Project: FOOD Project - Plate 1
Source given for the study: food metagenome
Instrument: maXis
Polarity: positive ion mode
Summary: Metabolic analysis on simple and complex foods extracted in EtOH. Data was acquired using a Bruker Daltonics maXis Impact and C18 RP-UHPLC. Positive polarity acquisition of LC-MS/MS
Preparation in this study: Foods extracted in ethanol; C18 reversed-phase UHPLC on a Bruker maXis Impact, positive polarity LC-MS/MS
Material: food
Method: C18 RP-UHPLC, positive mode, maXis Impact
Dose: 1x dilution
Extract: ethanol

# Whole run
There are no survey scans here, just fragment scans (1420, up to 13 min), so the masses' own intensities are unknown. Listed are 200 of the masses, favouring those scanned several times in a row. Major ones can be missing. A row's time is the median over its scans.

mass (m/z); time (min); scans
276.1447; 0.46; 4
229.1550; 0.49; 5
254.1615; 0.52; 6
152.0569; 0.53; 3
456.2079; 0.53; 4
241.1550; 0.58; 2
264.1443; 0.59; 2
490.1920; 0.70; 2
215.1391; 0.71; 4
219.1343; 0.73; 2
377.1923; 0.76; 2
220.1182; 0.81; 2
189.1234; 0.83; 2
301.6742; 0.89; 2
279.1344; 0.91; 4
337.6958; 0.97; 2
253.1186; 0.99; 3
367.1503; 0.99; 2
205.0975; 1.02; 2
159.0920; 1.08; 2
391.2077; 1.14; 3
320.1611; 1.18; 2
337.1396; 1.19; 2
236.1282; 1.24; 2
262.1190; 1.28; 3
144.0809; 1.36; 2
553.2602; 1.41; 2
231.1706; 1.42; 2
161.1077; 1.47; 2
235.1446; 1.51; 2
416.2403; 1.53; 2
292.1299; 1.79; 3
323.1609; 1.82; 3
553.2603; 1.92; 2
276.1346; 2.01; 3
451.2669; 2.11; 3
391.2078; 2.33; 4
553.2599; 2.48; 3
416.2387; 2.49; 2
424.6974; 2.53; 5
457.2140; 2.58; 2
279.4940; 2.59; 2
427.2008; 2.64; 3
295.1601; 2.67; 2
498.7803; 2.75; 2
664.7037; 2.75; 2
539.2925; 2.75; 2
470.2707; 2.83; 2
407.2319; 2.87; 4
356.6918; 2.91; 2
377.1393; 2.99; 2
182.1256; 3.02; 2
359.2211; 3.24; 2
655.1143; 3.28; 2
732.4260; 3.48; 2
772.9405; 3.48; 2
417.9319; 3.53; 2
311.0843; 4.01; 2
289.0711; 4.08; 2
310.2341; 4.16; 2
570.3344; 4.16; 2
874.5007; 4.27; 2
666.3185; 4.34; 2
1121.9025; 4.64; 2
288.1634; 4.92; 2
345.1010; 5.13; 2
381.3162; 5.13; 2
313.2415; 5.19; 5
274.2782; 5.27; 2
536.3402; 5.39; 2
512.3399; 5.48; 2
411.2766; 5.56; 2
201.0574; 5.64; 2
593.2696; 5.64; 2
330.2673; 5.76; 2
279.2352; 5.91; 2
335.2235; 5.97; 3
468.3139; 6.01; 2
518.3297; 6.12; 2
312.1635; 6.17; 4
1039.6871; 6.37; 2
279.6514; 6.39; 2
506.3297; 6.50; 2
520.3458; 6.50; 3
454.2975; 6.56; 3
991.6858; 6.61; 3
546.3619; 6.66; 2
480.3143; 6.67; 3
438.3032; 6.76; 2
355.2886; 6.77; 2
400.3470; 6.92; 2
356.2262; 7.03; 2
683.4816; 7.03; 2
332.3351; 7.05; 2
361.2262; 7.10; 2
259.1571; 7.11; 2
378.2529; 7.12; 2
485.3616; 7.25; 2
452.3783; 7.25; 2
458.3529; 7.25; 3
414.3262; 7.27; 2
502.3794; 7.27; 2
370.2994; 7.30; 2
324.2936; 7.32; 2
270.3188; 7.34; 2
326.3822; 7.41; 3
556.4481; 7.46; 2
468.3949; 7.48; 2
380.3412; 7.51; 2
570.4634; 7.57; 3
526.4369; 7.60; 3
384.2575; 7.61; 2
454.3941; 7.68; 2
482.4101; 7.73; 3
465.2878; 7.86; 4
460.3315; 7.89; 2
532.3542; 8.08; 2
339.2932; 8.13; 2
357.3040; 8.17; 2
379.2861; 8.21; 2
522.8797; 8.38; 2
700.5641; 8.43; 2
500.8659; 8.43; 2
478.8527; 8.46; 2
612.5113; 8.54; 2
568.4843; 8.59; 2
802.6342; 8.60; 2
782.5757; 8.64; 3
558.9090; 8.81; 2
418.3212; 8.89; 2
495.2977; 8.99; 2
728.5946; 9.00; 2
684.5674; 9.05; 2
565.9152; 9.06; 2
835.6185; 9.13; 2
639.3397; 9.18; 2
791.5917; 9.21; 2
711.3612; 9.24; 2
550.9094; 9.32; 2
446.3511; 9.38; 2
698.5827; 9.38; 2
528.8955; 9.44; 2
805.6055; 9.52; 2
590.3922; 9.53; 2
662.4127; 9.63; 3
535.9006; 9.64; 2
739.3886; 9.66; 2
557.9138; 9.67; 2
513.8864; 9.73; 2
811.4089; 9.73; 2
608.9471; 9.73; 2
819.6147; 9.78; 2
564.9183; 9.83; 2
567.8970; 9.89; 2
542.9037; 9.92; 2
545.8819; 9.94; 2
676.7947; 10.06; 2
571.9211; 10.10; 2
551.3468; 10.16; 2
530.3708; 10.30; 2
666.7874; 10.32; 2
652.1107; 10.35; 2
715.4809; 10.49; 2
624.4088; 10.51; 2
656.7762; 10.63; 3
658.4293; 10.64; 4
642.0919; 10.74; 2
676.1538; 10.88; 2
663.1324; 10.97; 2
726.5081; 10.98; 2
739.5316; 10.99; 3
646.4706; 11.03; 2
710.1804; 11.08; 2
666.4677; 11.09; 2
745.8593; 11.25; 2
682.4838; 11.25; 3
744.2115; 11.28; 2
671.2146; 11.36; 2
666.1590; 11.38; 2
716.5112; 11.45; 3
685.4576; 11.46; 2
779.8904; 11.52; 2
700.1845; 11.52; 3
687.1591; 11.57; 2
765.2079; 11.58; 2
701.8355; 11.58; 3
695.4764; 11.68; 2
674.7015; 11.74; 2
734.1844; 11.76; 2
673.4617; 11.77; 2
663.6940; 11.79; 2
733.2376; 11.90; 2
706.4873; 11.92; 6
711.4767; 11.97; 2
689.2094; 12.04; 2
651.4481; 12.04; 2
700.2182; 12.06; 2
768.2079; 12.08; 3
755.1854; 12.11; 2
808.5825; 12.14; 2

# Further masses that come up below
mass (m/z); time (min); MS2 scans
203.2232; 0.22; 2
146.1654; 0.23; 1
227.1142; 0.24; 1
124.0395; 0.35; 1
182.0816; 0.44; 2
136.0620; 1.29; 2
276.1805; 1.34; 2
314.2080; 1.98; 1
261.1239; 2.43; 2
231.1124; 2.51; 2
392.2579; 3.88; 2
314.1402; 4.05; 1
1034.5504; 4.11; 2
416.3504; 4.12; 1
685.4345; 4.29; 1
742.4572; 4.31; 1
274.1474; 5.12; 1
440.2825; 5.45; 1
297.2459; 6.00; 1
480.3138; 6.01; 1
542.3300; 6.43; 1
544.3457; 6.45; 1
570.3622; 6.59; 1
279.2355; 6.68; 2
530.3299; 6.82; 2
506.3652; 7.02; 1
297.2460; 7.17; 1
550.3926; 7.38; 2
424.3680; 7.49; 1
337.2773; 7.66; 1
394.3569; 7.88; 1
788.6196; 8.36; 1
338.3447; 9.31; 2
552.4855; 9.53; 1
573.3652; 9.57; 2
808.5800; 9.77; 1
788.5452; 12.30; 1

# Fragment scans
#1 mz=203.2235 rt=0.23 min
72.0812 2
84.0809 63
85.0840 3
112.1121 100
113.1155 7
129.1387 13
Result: Assigned ions: 129.1387 C7H17N2+, 84.0809 C5H10N+. [M+H]+ of C10H26N4, probably Spermine, NCCCNCCCCNCCCN. Much of the strong signal is not assigned to this ion.

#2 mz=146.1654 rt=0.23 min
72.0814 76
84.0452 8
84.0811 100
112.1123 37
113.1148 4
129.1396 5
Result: Fragments: 129.1396 C7H17N2+, 72.0814 C4H10N+. [M+H]+ of C7H19N3: spermidine, NCCCCNCCCN. Much of the strong signal is not assigned to this ion.

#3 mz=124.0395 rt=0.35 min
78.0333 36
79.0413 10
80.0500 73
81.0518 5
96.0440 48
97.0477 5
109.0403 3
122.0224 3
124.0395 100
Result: Mass differences fit CO to 96.0440, CO2 to 80.0500, CH2O2 to 78.0333. Assigned product ions: 96.0440 C5H6NO+, 80.0500 C5H6N+, 78.0333 C5H4N+. [M+H]+ of C6H5NO2, probably nicotinic acid, O=C(O)c1cccnc1. Estimated probability 0.89. Likely class: Pyridines and derivatives.
Candidates for C6H5NO2 [M+H]+, with the chance of each:
nicotinic acid, O=C(O)c1cccnc1 (89%)
none of these (11%)

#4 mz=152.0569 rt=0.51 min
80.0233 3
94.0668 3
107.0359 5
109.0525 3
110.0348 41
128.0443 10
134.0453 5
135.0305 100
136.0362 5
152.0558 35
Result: [M+H]+ of guanine (C5H5N5O); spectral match. Nc1nc(O)c2[nH]cnc2n1. Compound class: Imidazopyrimidines.

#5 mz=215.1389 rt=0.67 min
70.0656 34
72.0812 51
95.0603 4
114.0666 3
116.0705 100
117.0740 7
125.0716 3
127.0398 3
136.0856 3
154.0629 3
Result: Marker ions: 72.0812 valine immonium, 70.0656 pyrrolinium (proline/pyrrolidine immonium). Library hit: Valylproline; C10H18N2O3; [M+H]+; CC(C)C(N)C(=O)N1CCCC1C(=O)O. (Carboxylic acids and derivatives)

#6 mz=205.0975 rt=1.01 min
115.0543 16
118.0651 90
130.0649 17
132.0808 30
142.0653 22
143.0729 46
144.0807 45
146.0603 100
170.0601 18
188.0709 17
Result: Assigned ions: 146.0603 C9H8NO+, 144.0807 C10H10N+, 118.0651 C8H8N+. Putatively Tryptophan (C11H12N2O2, [M+H]+): NC(Cc1c[nH]c2ccccc12)C(=O)O A positional isomer or stereoisomer could give the same spectrum. Class: Organoheterocyclic compounds / Indoles and derivatives.

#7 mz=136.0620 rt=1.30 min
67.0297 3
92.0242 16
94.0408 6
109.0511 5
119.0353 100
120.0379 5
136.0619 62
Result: The precursor loses H3N (ammonia) to 119.0353, CHN (hydrogen cyanide) to 109.0511. Neutral formula C5H5N5 ([M+H]+); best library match Adenine, SMILES n1cnc2[nH]cnc2c1N. Class: Imidazopyrimidines.

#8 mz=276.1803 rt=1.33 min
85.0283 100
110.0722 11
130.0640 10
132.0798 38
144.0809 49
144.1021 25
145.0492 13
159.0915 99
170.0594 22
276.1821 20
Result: Peaks explained: 145.0492 C6H9O4+, 144.1021 C7H14NO2+, 144.0809 C10H10N+, 132.0798 C9H10N+, 130.0640 C9H8N+, 85.0283 C4H5O2+. Fragments are those of a acylcarnitine. Mass fits CAR 6:0;O, C13H25NO5, as [M+H]+.

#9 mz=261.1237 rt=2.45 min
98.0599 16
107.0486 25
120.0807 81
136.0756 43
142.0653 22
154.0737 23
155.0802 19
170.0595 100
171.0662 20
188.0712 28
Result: Mass differences fit C3H9NO2 to 170.0595. Fragments: 170.0595 C11H8NO+, 136.0756 C8H10NO+, 120.0807 C8H10N+. Likely cyclo(tyrosyl-prolyl), O=C1NC(Cc2ccc(O)cc2)C(=O)N2CCCC12 or a close isomer (C14H16N2O3, [M+H]+). Estimated probability 0.76. Likely class: Carboxylic acids and derivatives.

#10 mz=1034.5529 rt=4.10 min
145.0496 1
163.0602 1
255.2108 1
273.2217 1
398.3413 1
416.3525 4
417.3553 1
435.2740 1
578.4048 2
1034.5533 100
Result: Assigned ions: 578.4048 C33H56NO7+, 416.3525 C27H46NO2+, 398.3413 C27H44NO+, 273.2217 C19H29O+, 163.0602 C6H11O5+, 145.0496 C6H9O4+. Level 3: C50H83NO21 | [M+H]+ | Tomatine or isomer | CC1CCC2(NC1)OC1CC3C4CCC5CC(OC6OC(CO)C(OC7OC(CO)C(O)C(OC8OCC(O)C(O)C8O)C7OC7OC(CO)C(O)C(O)C7O)C(O)C6O)CCC5(C)C4CCC3(C)C1C2C. (Lipids and lipid-like molecules > Steroids and steroid derivatives)

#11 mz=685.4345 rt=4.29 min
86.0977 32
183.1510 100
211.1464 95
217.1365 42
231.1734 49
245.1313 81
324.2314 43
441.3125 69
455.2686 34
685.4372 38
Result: Tentatively CCC(C)C(NC(=O)C(NC(=O)C1CCCN1C(=O)C(Cc1ccccc1)NC(=O)C1CCCN1)C(C)CC)C(=O)NC(C(=O)O)C(C)C or a related isomer (C36H56N6O7, [M+H]+). Estimated probability 0.51. Likely class: Polypeptides. This scan alone may not settle the call.
Candidates for C36H56N6O7 [M+H]+, with the chance of each:
CCC(C)C(NC(=O)C(NC(=O)C1CCCN1C(=O)C(Cc1ccccc1)NC(=O)C1CCCN1)C(C)CC)C(=O)NC(C(=O)O)C(C)C (13%)
none of these (87%)

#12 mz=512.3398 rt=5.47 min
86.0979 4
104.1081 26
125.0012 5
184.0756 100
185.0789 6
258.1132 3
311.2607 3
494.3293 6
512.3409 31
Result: Assigned product ions: 494.3293 C24H49NO7P+, 184.0756 C12H10NO+, 104.1081 C5H14NO+. A weak lead: LPC 16:0;O, C24H50NO8P, [M+H]+. Estimated probability 0.99.

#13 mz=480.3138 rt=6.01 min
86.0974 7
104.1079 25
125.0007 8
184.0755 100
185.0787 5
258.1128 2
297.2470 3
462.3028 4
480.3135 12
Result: Assigned ions: 184.0755 C12H10NO+, 125.0007 C2H6O4P+, 104.1079 C5H14NO+. A weak lead: LPC 15:1, C23H46NO7P, [M+H]+. Estimated probability 0.56.

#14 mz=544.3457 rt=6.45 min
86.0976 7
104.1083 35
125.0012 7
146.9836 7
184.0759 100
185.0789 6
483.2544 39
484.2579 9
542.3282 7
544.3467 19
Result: A weak lead: LPC 20:4, C28H50NO7P, [M+H]+. This scan alone may not settle the call. Estimated probability 0.55.

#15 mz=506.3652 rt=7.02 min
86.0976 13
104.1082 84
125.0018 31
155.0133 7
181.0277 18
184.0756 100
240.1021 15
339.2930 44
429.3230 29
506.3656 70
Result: Fragments: 184.0756 C12H10NO+, 104.1082 C5H14NO+, 86.0976 C5H12N+. [M+H]+ of LPC O-18:2, C26H52NO6P. Estimated probability 0.90.

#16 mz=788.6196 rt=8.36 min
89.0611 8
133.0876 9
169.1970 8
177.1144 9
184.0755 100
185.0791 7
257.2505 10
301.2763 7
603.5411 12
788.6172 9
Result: Fragment formulas: 603.5411 C39H71O4+, 184.0755 C12H10NO+. phosphatidylcholine; PC 36:1; C44H86NO8P; [M+H]+.

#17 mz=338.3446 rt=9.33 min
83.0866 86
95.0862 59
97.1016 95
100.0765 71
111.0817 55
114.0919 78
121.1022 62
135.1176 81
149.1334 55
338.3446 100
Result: Assigned product ions: 135.1176 C10H15+, 114.0919 C6H12NO+, 97.1016 C7H13+, 83.0866 C6H11+. A weak lead: FA 22:1 amide, C22H43NO, [M+H]+. Estimated probability 0.98.

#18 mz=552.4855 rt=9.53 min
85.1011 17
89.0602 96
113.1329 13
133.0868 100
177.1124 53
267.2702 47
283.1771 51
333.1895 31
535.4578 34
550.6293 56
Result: Mass differences fit NH3 to 535.4578. Fragments: 283.1771 C12H27O7+, 267.2702 C18H35O+. Tentatively CCCCCCCCCCCCCCCCCCOCCOCCOCCOCCOCCOCCO or a related isomer (C30H62O7, [M+NH4]+). Estimated probability 0.51. Likely class: Organooxygen compounds.
Candidates for C30H62O7 [M+NH4]+, with the chance of each:
CCCCCCCCCCCCCCCCCCOCCOCCOCCOCCOCCOCCO (38%)
none of these (62%)

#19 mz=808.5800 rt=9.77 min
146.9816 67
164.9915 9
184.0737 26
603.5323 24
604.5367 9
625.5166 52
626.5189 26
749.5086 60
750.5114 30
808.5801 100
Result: C44H84NO8P, [M+Na]+: PC 36:2 or an isomer (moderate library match). Class: phosphatidylcholine.

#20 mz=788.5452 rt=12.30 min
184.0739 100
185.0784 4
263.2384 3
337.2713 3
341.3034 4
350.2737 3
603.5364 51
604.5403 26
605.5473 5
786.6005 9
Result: Lipid: PS 36:2 (C42H78NO10P, [M+H]+).

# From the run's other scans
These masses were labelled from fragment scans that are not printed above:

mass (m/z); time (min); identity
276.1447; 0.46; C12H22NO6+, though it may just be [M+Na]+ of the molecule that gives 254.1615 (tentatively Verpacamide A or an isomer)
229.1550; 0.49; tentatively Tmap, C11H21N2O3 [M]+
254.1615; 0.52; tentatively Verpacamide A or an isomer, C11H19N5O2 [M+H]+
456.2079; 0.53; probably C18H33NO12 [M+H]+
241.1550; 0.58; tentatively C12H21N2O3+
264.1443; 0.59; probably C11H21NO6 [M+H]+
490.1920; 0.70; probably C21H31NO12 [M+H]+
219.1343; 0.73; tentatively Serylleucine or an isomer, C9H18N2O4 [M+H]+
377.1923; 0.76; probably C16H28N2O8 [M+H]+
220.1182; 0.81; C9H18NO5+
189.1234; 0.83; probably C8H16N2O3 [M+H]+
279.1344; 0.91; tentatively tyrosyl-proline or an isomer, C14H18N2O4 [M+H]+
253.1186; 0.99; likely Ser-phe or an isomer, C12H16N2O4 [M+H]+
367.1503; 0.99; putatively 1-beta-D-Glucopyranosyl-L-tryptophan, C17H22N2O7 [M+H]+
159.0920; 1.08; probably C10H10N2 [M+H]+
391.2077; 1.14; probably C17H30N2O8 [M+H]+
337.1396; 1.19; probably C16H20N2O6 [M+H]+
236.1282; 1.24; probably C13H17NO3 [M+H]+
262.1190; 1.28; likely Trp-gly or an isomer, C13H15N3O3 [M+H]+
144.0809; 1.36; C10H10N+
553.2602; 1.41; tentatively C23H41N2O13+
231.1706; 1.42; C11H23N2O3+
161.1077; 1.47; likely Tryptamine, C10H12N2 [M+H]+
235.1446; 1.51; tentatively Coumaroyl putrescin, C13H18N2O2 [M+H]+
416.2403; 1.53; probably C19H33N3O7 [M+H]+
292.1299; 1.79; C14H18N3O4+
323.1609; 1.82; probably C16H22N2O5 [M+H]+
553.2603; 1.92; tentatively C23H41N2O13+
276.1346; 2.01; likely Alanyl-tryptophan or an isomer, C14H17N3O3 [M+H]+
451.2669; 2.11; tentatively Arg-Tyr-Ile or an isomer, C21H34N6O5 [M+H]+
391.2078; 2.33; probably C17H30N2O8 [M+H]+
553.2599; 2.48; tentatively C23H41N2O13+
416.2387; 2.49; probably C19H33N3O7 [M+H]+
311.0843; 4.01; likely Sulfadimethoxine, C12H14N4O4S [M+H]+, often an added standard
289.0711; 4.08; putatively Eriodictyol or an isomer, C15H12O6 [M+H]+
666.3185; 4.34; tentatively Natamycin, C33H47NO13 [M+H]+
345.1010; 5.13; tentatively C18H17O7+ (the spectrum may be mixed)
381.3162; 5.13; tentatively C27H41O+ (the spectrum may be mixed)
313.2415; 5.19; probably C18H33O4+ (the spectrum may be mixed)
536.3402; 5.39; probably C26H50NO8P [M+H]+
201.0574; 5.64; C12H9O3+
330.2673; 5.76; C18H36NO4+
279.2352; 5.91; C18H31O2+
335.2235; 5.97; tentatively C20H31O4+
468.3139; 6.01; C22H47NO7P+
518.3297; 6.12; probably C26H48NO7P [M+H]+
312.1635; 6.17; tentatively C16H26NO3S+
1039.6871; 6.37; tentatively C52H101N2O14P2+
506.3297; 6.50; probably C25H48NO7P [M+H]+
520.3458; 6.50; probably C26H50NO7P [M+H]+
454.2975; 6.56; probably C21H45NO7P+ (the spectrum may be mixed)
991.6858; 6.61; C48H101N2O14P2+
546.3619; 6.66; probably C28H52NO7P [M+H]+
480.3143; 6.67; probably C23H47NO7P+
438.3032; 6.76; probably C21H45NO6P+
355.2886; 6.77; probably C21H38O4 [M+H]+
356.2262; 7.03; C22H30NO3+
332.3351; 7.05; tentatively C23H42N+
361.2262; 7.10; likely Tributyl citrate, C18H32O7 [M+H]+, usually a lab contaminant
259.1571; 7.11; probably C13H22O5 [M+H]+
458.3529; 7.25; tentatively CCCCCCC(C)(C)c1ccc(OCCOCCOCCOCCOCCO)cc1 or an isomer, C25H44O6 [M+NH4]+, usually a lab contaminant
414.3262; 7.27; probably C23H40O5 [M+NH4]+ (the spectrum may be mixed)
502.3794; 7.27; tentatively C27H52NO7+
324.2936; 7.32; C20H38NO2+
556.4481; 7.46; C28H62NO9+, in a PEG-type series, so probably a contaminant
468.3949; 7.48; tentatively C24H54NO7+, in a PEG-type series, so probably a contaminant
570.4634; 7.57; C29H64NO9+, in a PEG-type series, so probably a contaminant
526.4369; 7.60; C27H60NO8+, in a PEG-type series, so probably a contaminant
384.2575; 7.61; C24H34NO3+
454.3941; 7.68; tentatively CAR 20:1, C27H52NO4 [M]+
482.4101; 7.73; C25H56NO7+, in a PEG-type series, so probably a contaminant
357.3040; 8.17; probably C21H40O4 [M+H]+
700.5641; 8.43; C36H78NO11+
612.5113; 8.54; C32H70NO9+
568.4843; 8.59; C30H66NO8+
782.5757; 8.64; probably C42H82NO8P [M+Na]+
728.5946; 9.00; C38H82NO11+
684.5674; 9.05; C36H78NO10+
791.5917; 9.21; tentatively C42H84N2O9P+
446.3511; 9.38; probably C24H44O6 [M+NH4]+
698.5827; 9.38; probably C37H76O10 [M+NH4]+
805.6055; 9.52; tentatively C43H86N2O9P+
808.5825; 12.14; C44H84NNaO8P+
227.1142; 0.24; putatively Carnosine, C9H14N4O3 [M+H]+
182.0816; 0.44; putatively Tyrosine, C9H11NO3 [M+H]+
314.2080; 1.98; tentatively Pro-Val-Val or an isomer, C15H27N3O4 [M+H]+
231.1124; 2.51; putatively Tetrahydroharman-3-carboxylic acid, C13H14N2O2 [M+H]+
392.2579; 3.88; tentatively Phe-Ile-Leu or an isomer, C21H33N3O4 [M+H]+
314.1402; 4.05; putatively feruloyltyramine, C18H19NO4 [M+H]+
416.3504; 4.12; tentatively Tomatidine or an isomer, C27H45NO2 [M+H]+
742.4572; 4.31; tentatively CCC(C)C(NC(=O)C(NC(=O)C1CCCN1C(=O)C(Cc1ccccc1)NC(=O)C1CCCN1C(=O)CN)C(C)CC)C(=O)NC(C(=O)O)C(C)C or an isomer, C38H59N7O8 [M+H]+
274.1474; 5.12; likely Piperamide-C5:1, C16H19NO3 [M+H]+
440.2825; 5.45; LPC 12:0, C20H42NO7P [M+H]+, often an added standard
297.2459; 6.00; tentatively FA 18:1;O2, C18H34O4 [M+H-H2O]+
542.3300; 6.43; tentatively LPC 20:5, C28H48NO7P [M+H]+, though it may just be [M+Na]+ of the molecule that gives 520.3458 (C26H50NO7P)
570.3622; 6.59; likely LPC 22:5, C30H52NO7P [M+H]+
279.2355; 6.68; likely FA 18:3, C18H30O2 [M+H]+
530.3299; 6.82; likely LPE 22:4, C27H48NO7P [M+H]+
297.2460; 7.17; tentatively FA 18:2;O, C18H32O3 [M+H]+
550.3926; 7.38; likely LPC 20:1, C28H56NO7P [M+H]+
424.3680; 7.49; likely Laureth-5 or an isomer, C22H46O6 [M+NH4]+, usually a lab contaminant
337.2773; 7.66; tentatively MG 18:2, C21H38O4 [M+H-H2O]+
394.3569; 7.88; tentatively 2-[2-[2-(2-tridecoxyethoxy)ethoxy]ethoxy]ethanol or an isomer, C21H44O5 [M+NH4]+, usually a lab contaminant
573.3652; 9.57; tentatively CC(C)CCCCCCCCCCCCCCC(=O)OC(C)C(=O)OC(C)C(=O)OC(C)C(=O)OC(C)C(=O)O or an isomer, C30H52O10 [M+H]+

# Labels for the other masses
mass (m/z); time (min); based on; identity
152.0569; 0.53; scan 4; putatively guanine, C5H5N5O [M+H]+
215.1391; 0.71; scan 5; putatively Valylproline, C10H18N2O3 [M+H]+
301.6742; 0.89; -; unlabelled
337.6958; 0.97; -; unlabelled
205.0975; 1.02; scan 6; putatively Tryptophan, C11H12N2O2 [M+H]+
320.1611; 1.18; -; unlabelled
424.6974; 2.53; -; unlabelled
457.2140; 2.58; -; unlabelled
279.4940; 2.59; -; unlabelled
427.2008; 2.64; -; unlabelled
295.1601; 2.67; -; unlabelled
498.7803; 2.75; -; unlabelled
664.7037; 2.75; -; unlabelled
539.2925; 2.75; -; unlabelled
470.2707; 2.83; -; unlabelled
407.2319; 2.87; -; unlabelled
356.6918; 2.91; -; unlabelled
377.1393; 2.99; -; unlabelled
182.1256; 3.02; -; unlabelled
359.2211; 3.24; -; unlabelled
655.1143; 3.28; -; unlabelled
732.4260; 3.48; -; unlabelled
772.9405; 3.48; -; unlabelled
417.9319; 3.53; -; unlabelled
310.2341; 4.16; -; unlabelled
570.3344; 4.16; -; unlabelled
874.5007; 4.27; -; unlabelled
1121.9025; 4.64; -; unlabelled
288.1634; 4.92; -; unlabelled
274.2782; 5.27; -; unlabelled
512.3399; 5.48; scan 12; tentatively LPC 16:0;O, C24H50NO8P [M+H]+
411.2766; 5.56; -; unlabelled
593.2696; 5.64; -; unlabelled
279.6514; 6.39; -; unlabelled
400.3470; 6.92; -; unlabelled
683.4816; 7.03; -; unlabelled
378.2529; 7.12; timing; probably [M+NH4]+ of the molecule that gives 361.2262 (likely Tributyl citrate), usually a lab contaminant
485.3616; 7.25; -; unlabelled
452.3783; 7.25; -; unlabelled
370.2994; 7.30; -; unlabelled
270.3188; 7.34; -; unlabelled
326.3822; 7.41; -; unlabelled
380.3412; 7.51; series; likely an ethoxylated polymer, one of a series with steps of C2H4O
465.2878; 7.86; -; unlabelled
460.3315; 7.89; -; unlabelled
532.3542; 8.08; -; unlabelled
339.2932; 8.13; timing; probably [M+H-H2O]+ of the molecule that gives 357.3040 (C21H40O4)
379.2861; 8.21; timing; probably [M+Na]+ of the molecule that gives 357.3040 (C21H40O4)
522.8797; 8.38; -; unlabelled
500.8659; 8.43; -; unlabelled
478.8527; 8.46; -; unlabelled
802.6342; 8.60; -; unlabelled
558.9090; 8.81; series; likely an ethoxylated polymer, one of a series with steps of C2H4O
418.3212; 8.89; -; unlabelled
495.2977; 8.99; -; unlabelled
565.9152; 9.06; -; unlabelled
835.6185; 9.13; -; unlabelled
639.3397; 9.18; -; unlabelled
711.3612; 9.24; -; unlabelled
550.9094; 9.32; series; likely an ethoxylated polymer, one of a series with steps of C2H4O
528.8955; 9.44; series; likely an ethoxylated polymer, one of a series with steps of C2H4O
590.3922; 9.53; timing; probably [M+NH4]+ of the molecule that gives 573.3652 (C30H52O10)
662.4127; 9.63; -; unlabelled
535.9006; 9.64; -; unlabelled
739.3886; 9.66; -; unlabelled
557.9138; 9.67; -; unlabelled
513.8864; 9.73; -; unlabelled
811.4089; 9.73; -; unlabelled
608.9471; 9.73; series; likely an ethoxylated polymer, one of a series with steps of C2H4O
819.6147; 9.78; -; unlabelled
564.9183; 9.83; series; likely an ethoxylated polymer, one of a series with steps of C2H4O
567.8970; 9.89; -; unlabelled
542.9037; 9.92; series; likely an ethoxylated polymer, one of a series with steps of C2H4O
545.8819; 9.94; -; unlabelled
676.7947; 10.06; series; likely an ethoxylated polymer, one of a series with steps of C2H4O
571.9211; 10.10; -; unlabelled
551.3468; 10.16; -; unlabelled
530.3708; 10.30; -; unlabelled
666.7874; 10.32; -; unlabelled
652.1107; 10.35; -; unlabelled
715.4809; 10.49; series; likely an ethoxylated polymer, one of a series with steps of C2H4O
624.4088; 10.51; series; likely an ethoxylated polymer, one of a series with steps of C2H4O
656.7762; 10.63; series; likely an ethoxylated polymer, one of a series with steps of C2H4O
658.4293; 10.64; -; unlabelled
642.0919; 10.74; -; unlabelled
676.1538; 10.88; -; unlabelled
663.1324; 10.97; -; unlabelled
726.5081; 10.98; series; likely an ethoxylated polymer, one of a series with steps of C2H4O
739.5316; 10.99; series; likely an ethoxylated polymer, one of a series with steps of C2H4O
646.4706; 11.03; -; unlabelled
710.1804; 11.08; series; likely an ethoxylated polymer, one of a series with steps of C2H4O
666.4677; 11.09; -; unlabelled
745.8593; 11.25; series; likely an ethoxylated polymer, one of a series with steps of C2H4O
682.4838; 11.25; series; likely an ethoxylated polymer, one of a series with steps of C2H4O
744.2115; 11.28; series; likely an ethoxylated polymer, one of a series with steps of C2H4O
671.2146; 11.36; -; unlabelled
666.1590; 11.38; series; likely an ethoxylated polymer, one of a series with steps of C2H4O
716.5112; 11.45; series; likely an ethoxylated polymer, one of a series with steps of C2H4O
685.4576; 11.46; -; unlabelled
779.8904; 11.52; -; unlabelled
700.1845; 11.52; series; likely an ethoxylated polymer, one of a series with steps of C2H4O
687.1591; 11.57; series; likely an ethoxylated polymer, one of a series with steps of C2H4O
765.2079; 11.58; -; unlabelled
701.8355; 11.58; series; likely an ethoxylated polymer, one of a series with steps of C2H4O
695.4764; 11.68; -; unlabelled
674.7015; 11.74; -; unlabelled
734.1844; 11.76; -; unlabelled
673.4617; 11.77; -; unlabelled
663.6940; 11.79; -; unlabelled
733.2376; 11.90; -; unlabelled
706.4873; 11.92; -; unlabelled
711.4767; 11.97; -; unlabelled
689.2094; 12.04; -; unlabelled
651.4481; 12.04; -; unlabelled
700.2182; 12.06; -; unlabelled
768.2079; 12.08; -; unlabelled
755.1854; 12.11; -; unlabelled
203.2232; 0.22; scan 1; likely Spermine, C10H26N4 [M+H]+ (the spectrum may be mixed)
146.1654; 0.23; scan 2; likely spermidine, C7H19N3 [M+H]+ (the spectrum may be mixed)
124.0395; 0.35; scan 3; likely nicotinic acid, C6H5NO2 [M+H]+
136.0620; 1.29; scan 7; putatively Adenine, C5H5N5 [M+H]+
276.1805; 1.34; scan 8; CAR 6:0;O, C13H25NO5 [M+H]+
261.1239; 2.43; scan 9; likely cyclo(tyrosyl-prolyl) or an isomer, C14H16N2O3 [M+H]+
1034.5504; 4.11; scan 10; tentatively Tomatine or an isomer, C50H83NO21 [M+H]+
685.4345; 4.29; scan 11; tentatively CCC(C)C(NC(=O)C(NC(=O)C1CCCN1C(=O)C(Cc1ccccc1)NC(=O)C1CCCN1)C(C)CC)C(=O)NC(C(=O)O)C(C)C or an isomer, C36H56N6O7 [M+H]+
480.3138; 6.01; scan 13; tentatively LPC 15:1, C23H46NO7P [M+H]+
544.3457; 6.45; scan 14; tentatively LPC 20:4, C28H50NO7P [M+H]+
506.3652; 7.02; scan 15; LPC O-18:2, C26H52NO6P [M+H]+
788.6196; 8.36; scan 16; PC 36:1, C44H86NO8P [M+H]+
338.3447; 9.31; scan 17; tentatively FA 22:1 amide, C22H43NO [M+H]+, usually a lab contaminant
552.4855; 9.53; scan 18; tentatively CCCCCCCCCCCCCCCCCCOCCOCCOCCOCCOCCOCCO or an isomer, C30H62O7 [M+NH4]+, usually a lab contaminant
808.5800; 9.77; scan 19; tentatively PC 36:2 or an isomer, C44H84NO8P [M+Na]+
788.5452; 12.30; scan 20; PS 36:2, C42H78NO10P [M+H]+

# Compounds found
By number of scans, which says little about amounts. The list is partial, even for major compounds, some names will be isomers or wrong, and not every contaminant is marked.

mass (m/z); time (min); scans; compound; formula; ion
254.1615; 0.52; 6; tentatively Verpacamide A or an isomer; C11H19N5O2; [M+H]+
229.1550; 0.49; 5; tentatively Tmap; C11H21N2O3; [M]+
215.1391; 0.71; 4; putatively Valylproline; C10H18N2O3; [M+H]+
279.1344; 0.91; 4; tentatively tyrosyl-proline or an isomer; C14H18N2O4; [M+H]+
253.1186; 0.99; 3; likely Ser-phe or an isomer; C12H16N2O4; [M+H]+
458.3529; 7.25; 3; tentatively CCCCCCC(C)(C)c1ccc(OCCOCCOCCOCCOCCO)cc1 or an isomer, usually a lab contaminant; C25H44O6; [M+NH4]+
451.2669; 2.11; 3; tentatively Arg-Tyr-Ile or an isomer; C21H34N6O5; [M+H]+
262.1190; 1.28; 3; likely Trp-gly or an isomer; C13H15N3O3; [M+H]+
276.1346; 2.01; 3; likely Alanyl-tryptophan or an isomer; C14H17N3O3; [M+H]+
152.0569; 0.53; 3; putatively guanine; C5H5N5O; [M+H]+
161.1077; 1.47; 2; likely Tryptamine; C10H12N2; [M+H]+
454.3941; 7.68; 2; tentatively CAR 20:1; C27H52NO4; [M]+
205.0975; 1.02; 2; putatively Tryptophan; C11H12N2O2; [M+H]+
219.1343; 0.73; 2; tentatively Serylleucine or an isomer; C9H18N2O4; [M+H]+
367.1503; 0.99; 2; putatively 1-beta-D-Glucopyranosyl-L-tryptophan; C17H22N2O7; [M+H]+
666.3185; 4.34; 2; tentatively Natamycin; C33H47NO13; [M+H]+
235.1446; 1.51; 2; tentatively Coumaroyl putrescin; C13H18N2O2; [M+H]+
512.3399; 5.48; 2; tentatively LPC 16:0;O; C24H50NO8P; [M+H]+
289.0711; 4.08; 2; putatively Eriodictyol or an isomer; C15H12O6; [M+H]+
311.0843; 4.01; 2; likely Sulfadimethoxine, often an added standard; C12H14N4O4S; [M+H]+
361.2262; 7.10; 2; likely Tributyl citrate, usually a lab contaminant; C18H32O7; [M+H]+
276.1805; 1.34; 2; CAR 6:0;O; C13H25NO5; [M+H]+
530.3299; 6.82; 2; likely LPE 22:4; C27H48NO7P; [M+H]+
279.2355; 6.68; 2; likely FA 18:3; C18H30O2; [M+H]+
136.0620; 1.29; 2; putatively Adenine; C5H5N5; [M+H]+
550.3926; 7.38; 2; likely LPC 20:1; C28H56NO7P; [M+H]+
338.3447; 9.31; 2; tentatively FA 22:1 amide, usually a lab contaminant; C22H43NO; [M+H]+
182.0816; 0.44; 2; putatively Tyrosine; C9H11NO3; [M+H]+
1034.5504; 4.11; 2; tentatively Tomatine or an isomer; C50H83NO21; [M+H]+
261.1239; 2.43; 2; likely cyclo(tyrosyl-prolyl) or an isomer; C14H16N2O3; [M+H]+
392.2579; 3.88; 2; tentatively Phe-Ile-Leu or an isomer; C21H33N3O4; [M+H]+
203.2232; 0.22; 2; likely Spermine (the spectrum may be mixed); C10H26N4; [M+H]+
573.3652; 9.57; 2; tentatively CC(C)CCCCCCCCCCCCCCC(=O)OC(C)C(=O)OC(C)C(=O)OC(C)C(=O)OC(C)C(=O)O or an isomer; C30H52O10; [M+H]+
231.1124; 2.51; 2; putatively Tetrahydroharman-3-carboxylic acid; C13H14N2O2; [M+H]+
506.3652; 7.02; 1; LPC O-18:2; C26H52NO6P; [M+H]+
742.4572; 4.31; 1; tentatively CCC(C)C(NC(=O)C(NC(=O)C1CCCN1C(=O)C(Cc1ccccc1)NC(=O)C1CCCN1C(=O)CN)C(C)CC)C(=O)NC(C(=O)O)C(C)C or an isomer; C38H59N7O8; [M+H]+
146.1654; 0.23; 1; likely spermidine (the spectrum may be mixed); C7H19N3; [M+H]+
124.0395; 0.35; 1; likely nicotinic acid; C6H5NO2; [M+H]+
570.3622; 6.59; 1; likely LPC 22:5; C30H52NO7P; [M+H]+
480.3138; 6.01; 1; tentatively LPC 15:1; C23H46NO7P; [M+H]+
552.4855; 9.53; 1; tentatively CCCCCCCCCCCCCCCCCCOCCOCCOCCOCCOCCOCCO or an isomer, usually a lab contaminant; C30H62O7; [M+NH4]+
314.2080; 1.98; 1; tentatively Pro-Val-Val or an isomer; C15H27N3O4; [M+H]+
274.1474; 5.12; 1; likely Piperamide-C5:1; C16H19NO3; [M+H]+
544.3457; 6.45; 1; tentatively LPC 20:4; C28H50NO7P; [M+H]+
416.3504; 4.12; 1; tentatively Tomatidine or an isomer; C27H45NO2; [M+H]+
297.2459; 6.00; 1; tentatively FA 18:1;O2; C18H34O4; [M+H-H2O]+
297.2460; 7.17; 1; tentatively FA 18:2;O; C18H32O3; [M+H]+
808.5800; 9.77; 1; tentatively PC 36:2 or an isomer; C44H84NO8P; [M+Na]+
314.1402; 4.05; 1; putatively feruloyltyramine; C18H19NO4; [M+H]+
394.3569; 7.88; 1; tentatively 2-[2-[2-(2-tridecoxyethoxy)ethoxy]ethoxy]ethanol or an isomer, usually a lab contaminant; C21H44O5; [M+NH4]+
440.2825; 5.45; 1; LPC 12:0, often an added standard; C20H42NO7P; [M+H]+
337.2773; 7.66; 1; tentatively MG 18:2; C21H38O4; [M+H-H2O]+
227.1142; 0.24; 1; putatively Carnosine; C9H14N4O3; [M+H]+
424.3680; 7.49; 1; likely Laureth-5 or an isomer, usually a lab contaminant; C22H46O6; [M+NH4]+
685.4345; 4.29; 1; tentatively CCC(C)C(NC(=O)C(NC(=O)C1CCCN1C(=O)C(Cc1ccccc1)NC(=O)C1CCCN1)C(C)CC)C(=O)NC(C(=O)O)C(C)C or an isomer; C36H56N6O7; [M+H]+
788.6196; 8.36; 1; PC 36:1; C44H86NO8P; [M+H]+
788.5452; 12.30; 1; PS 36:2; C42H78NO10P; [M+H]+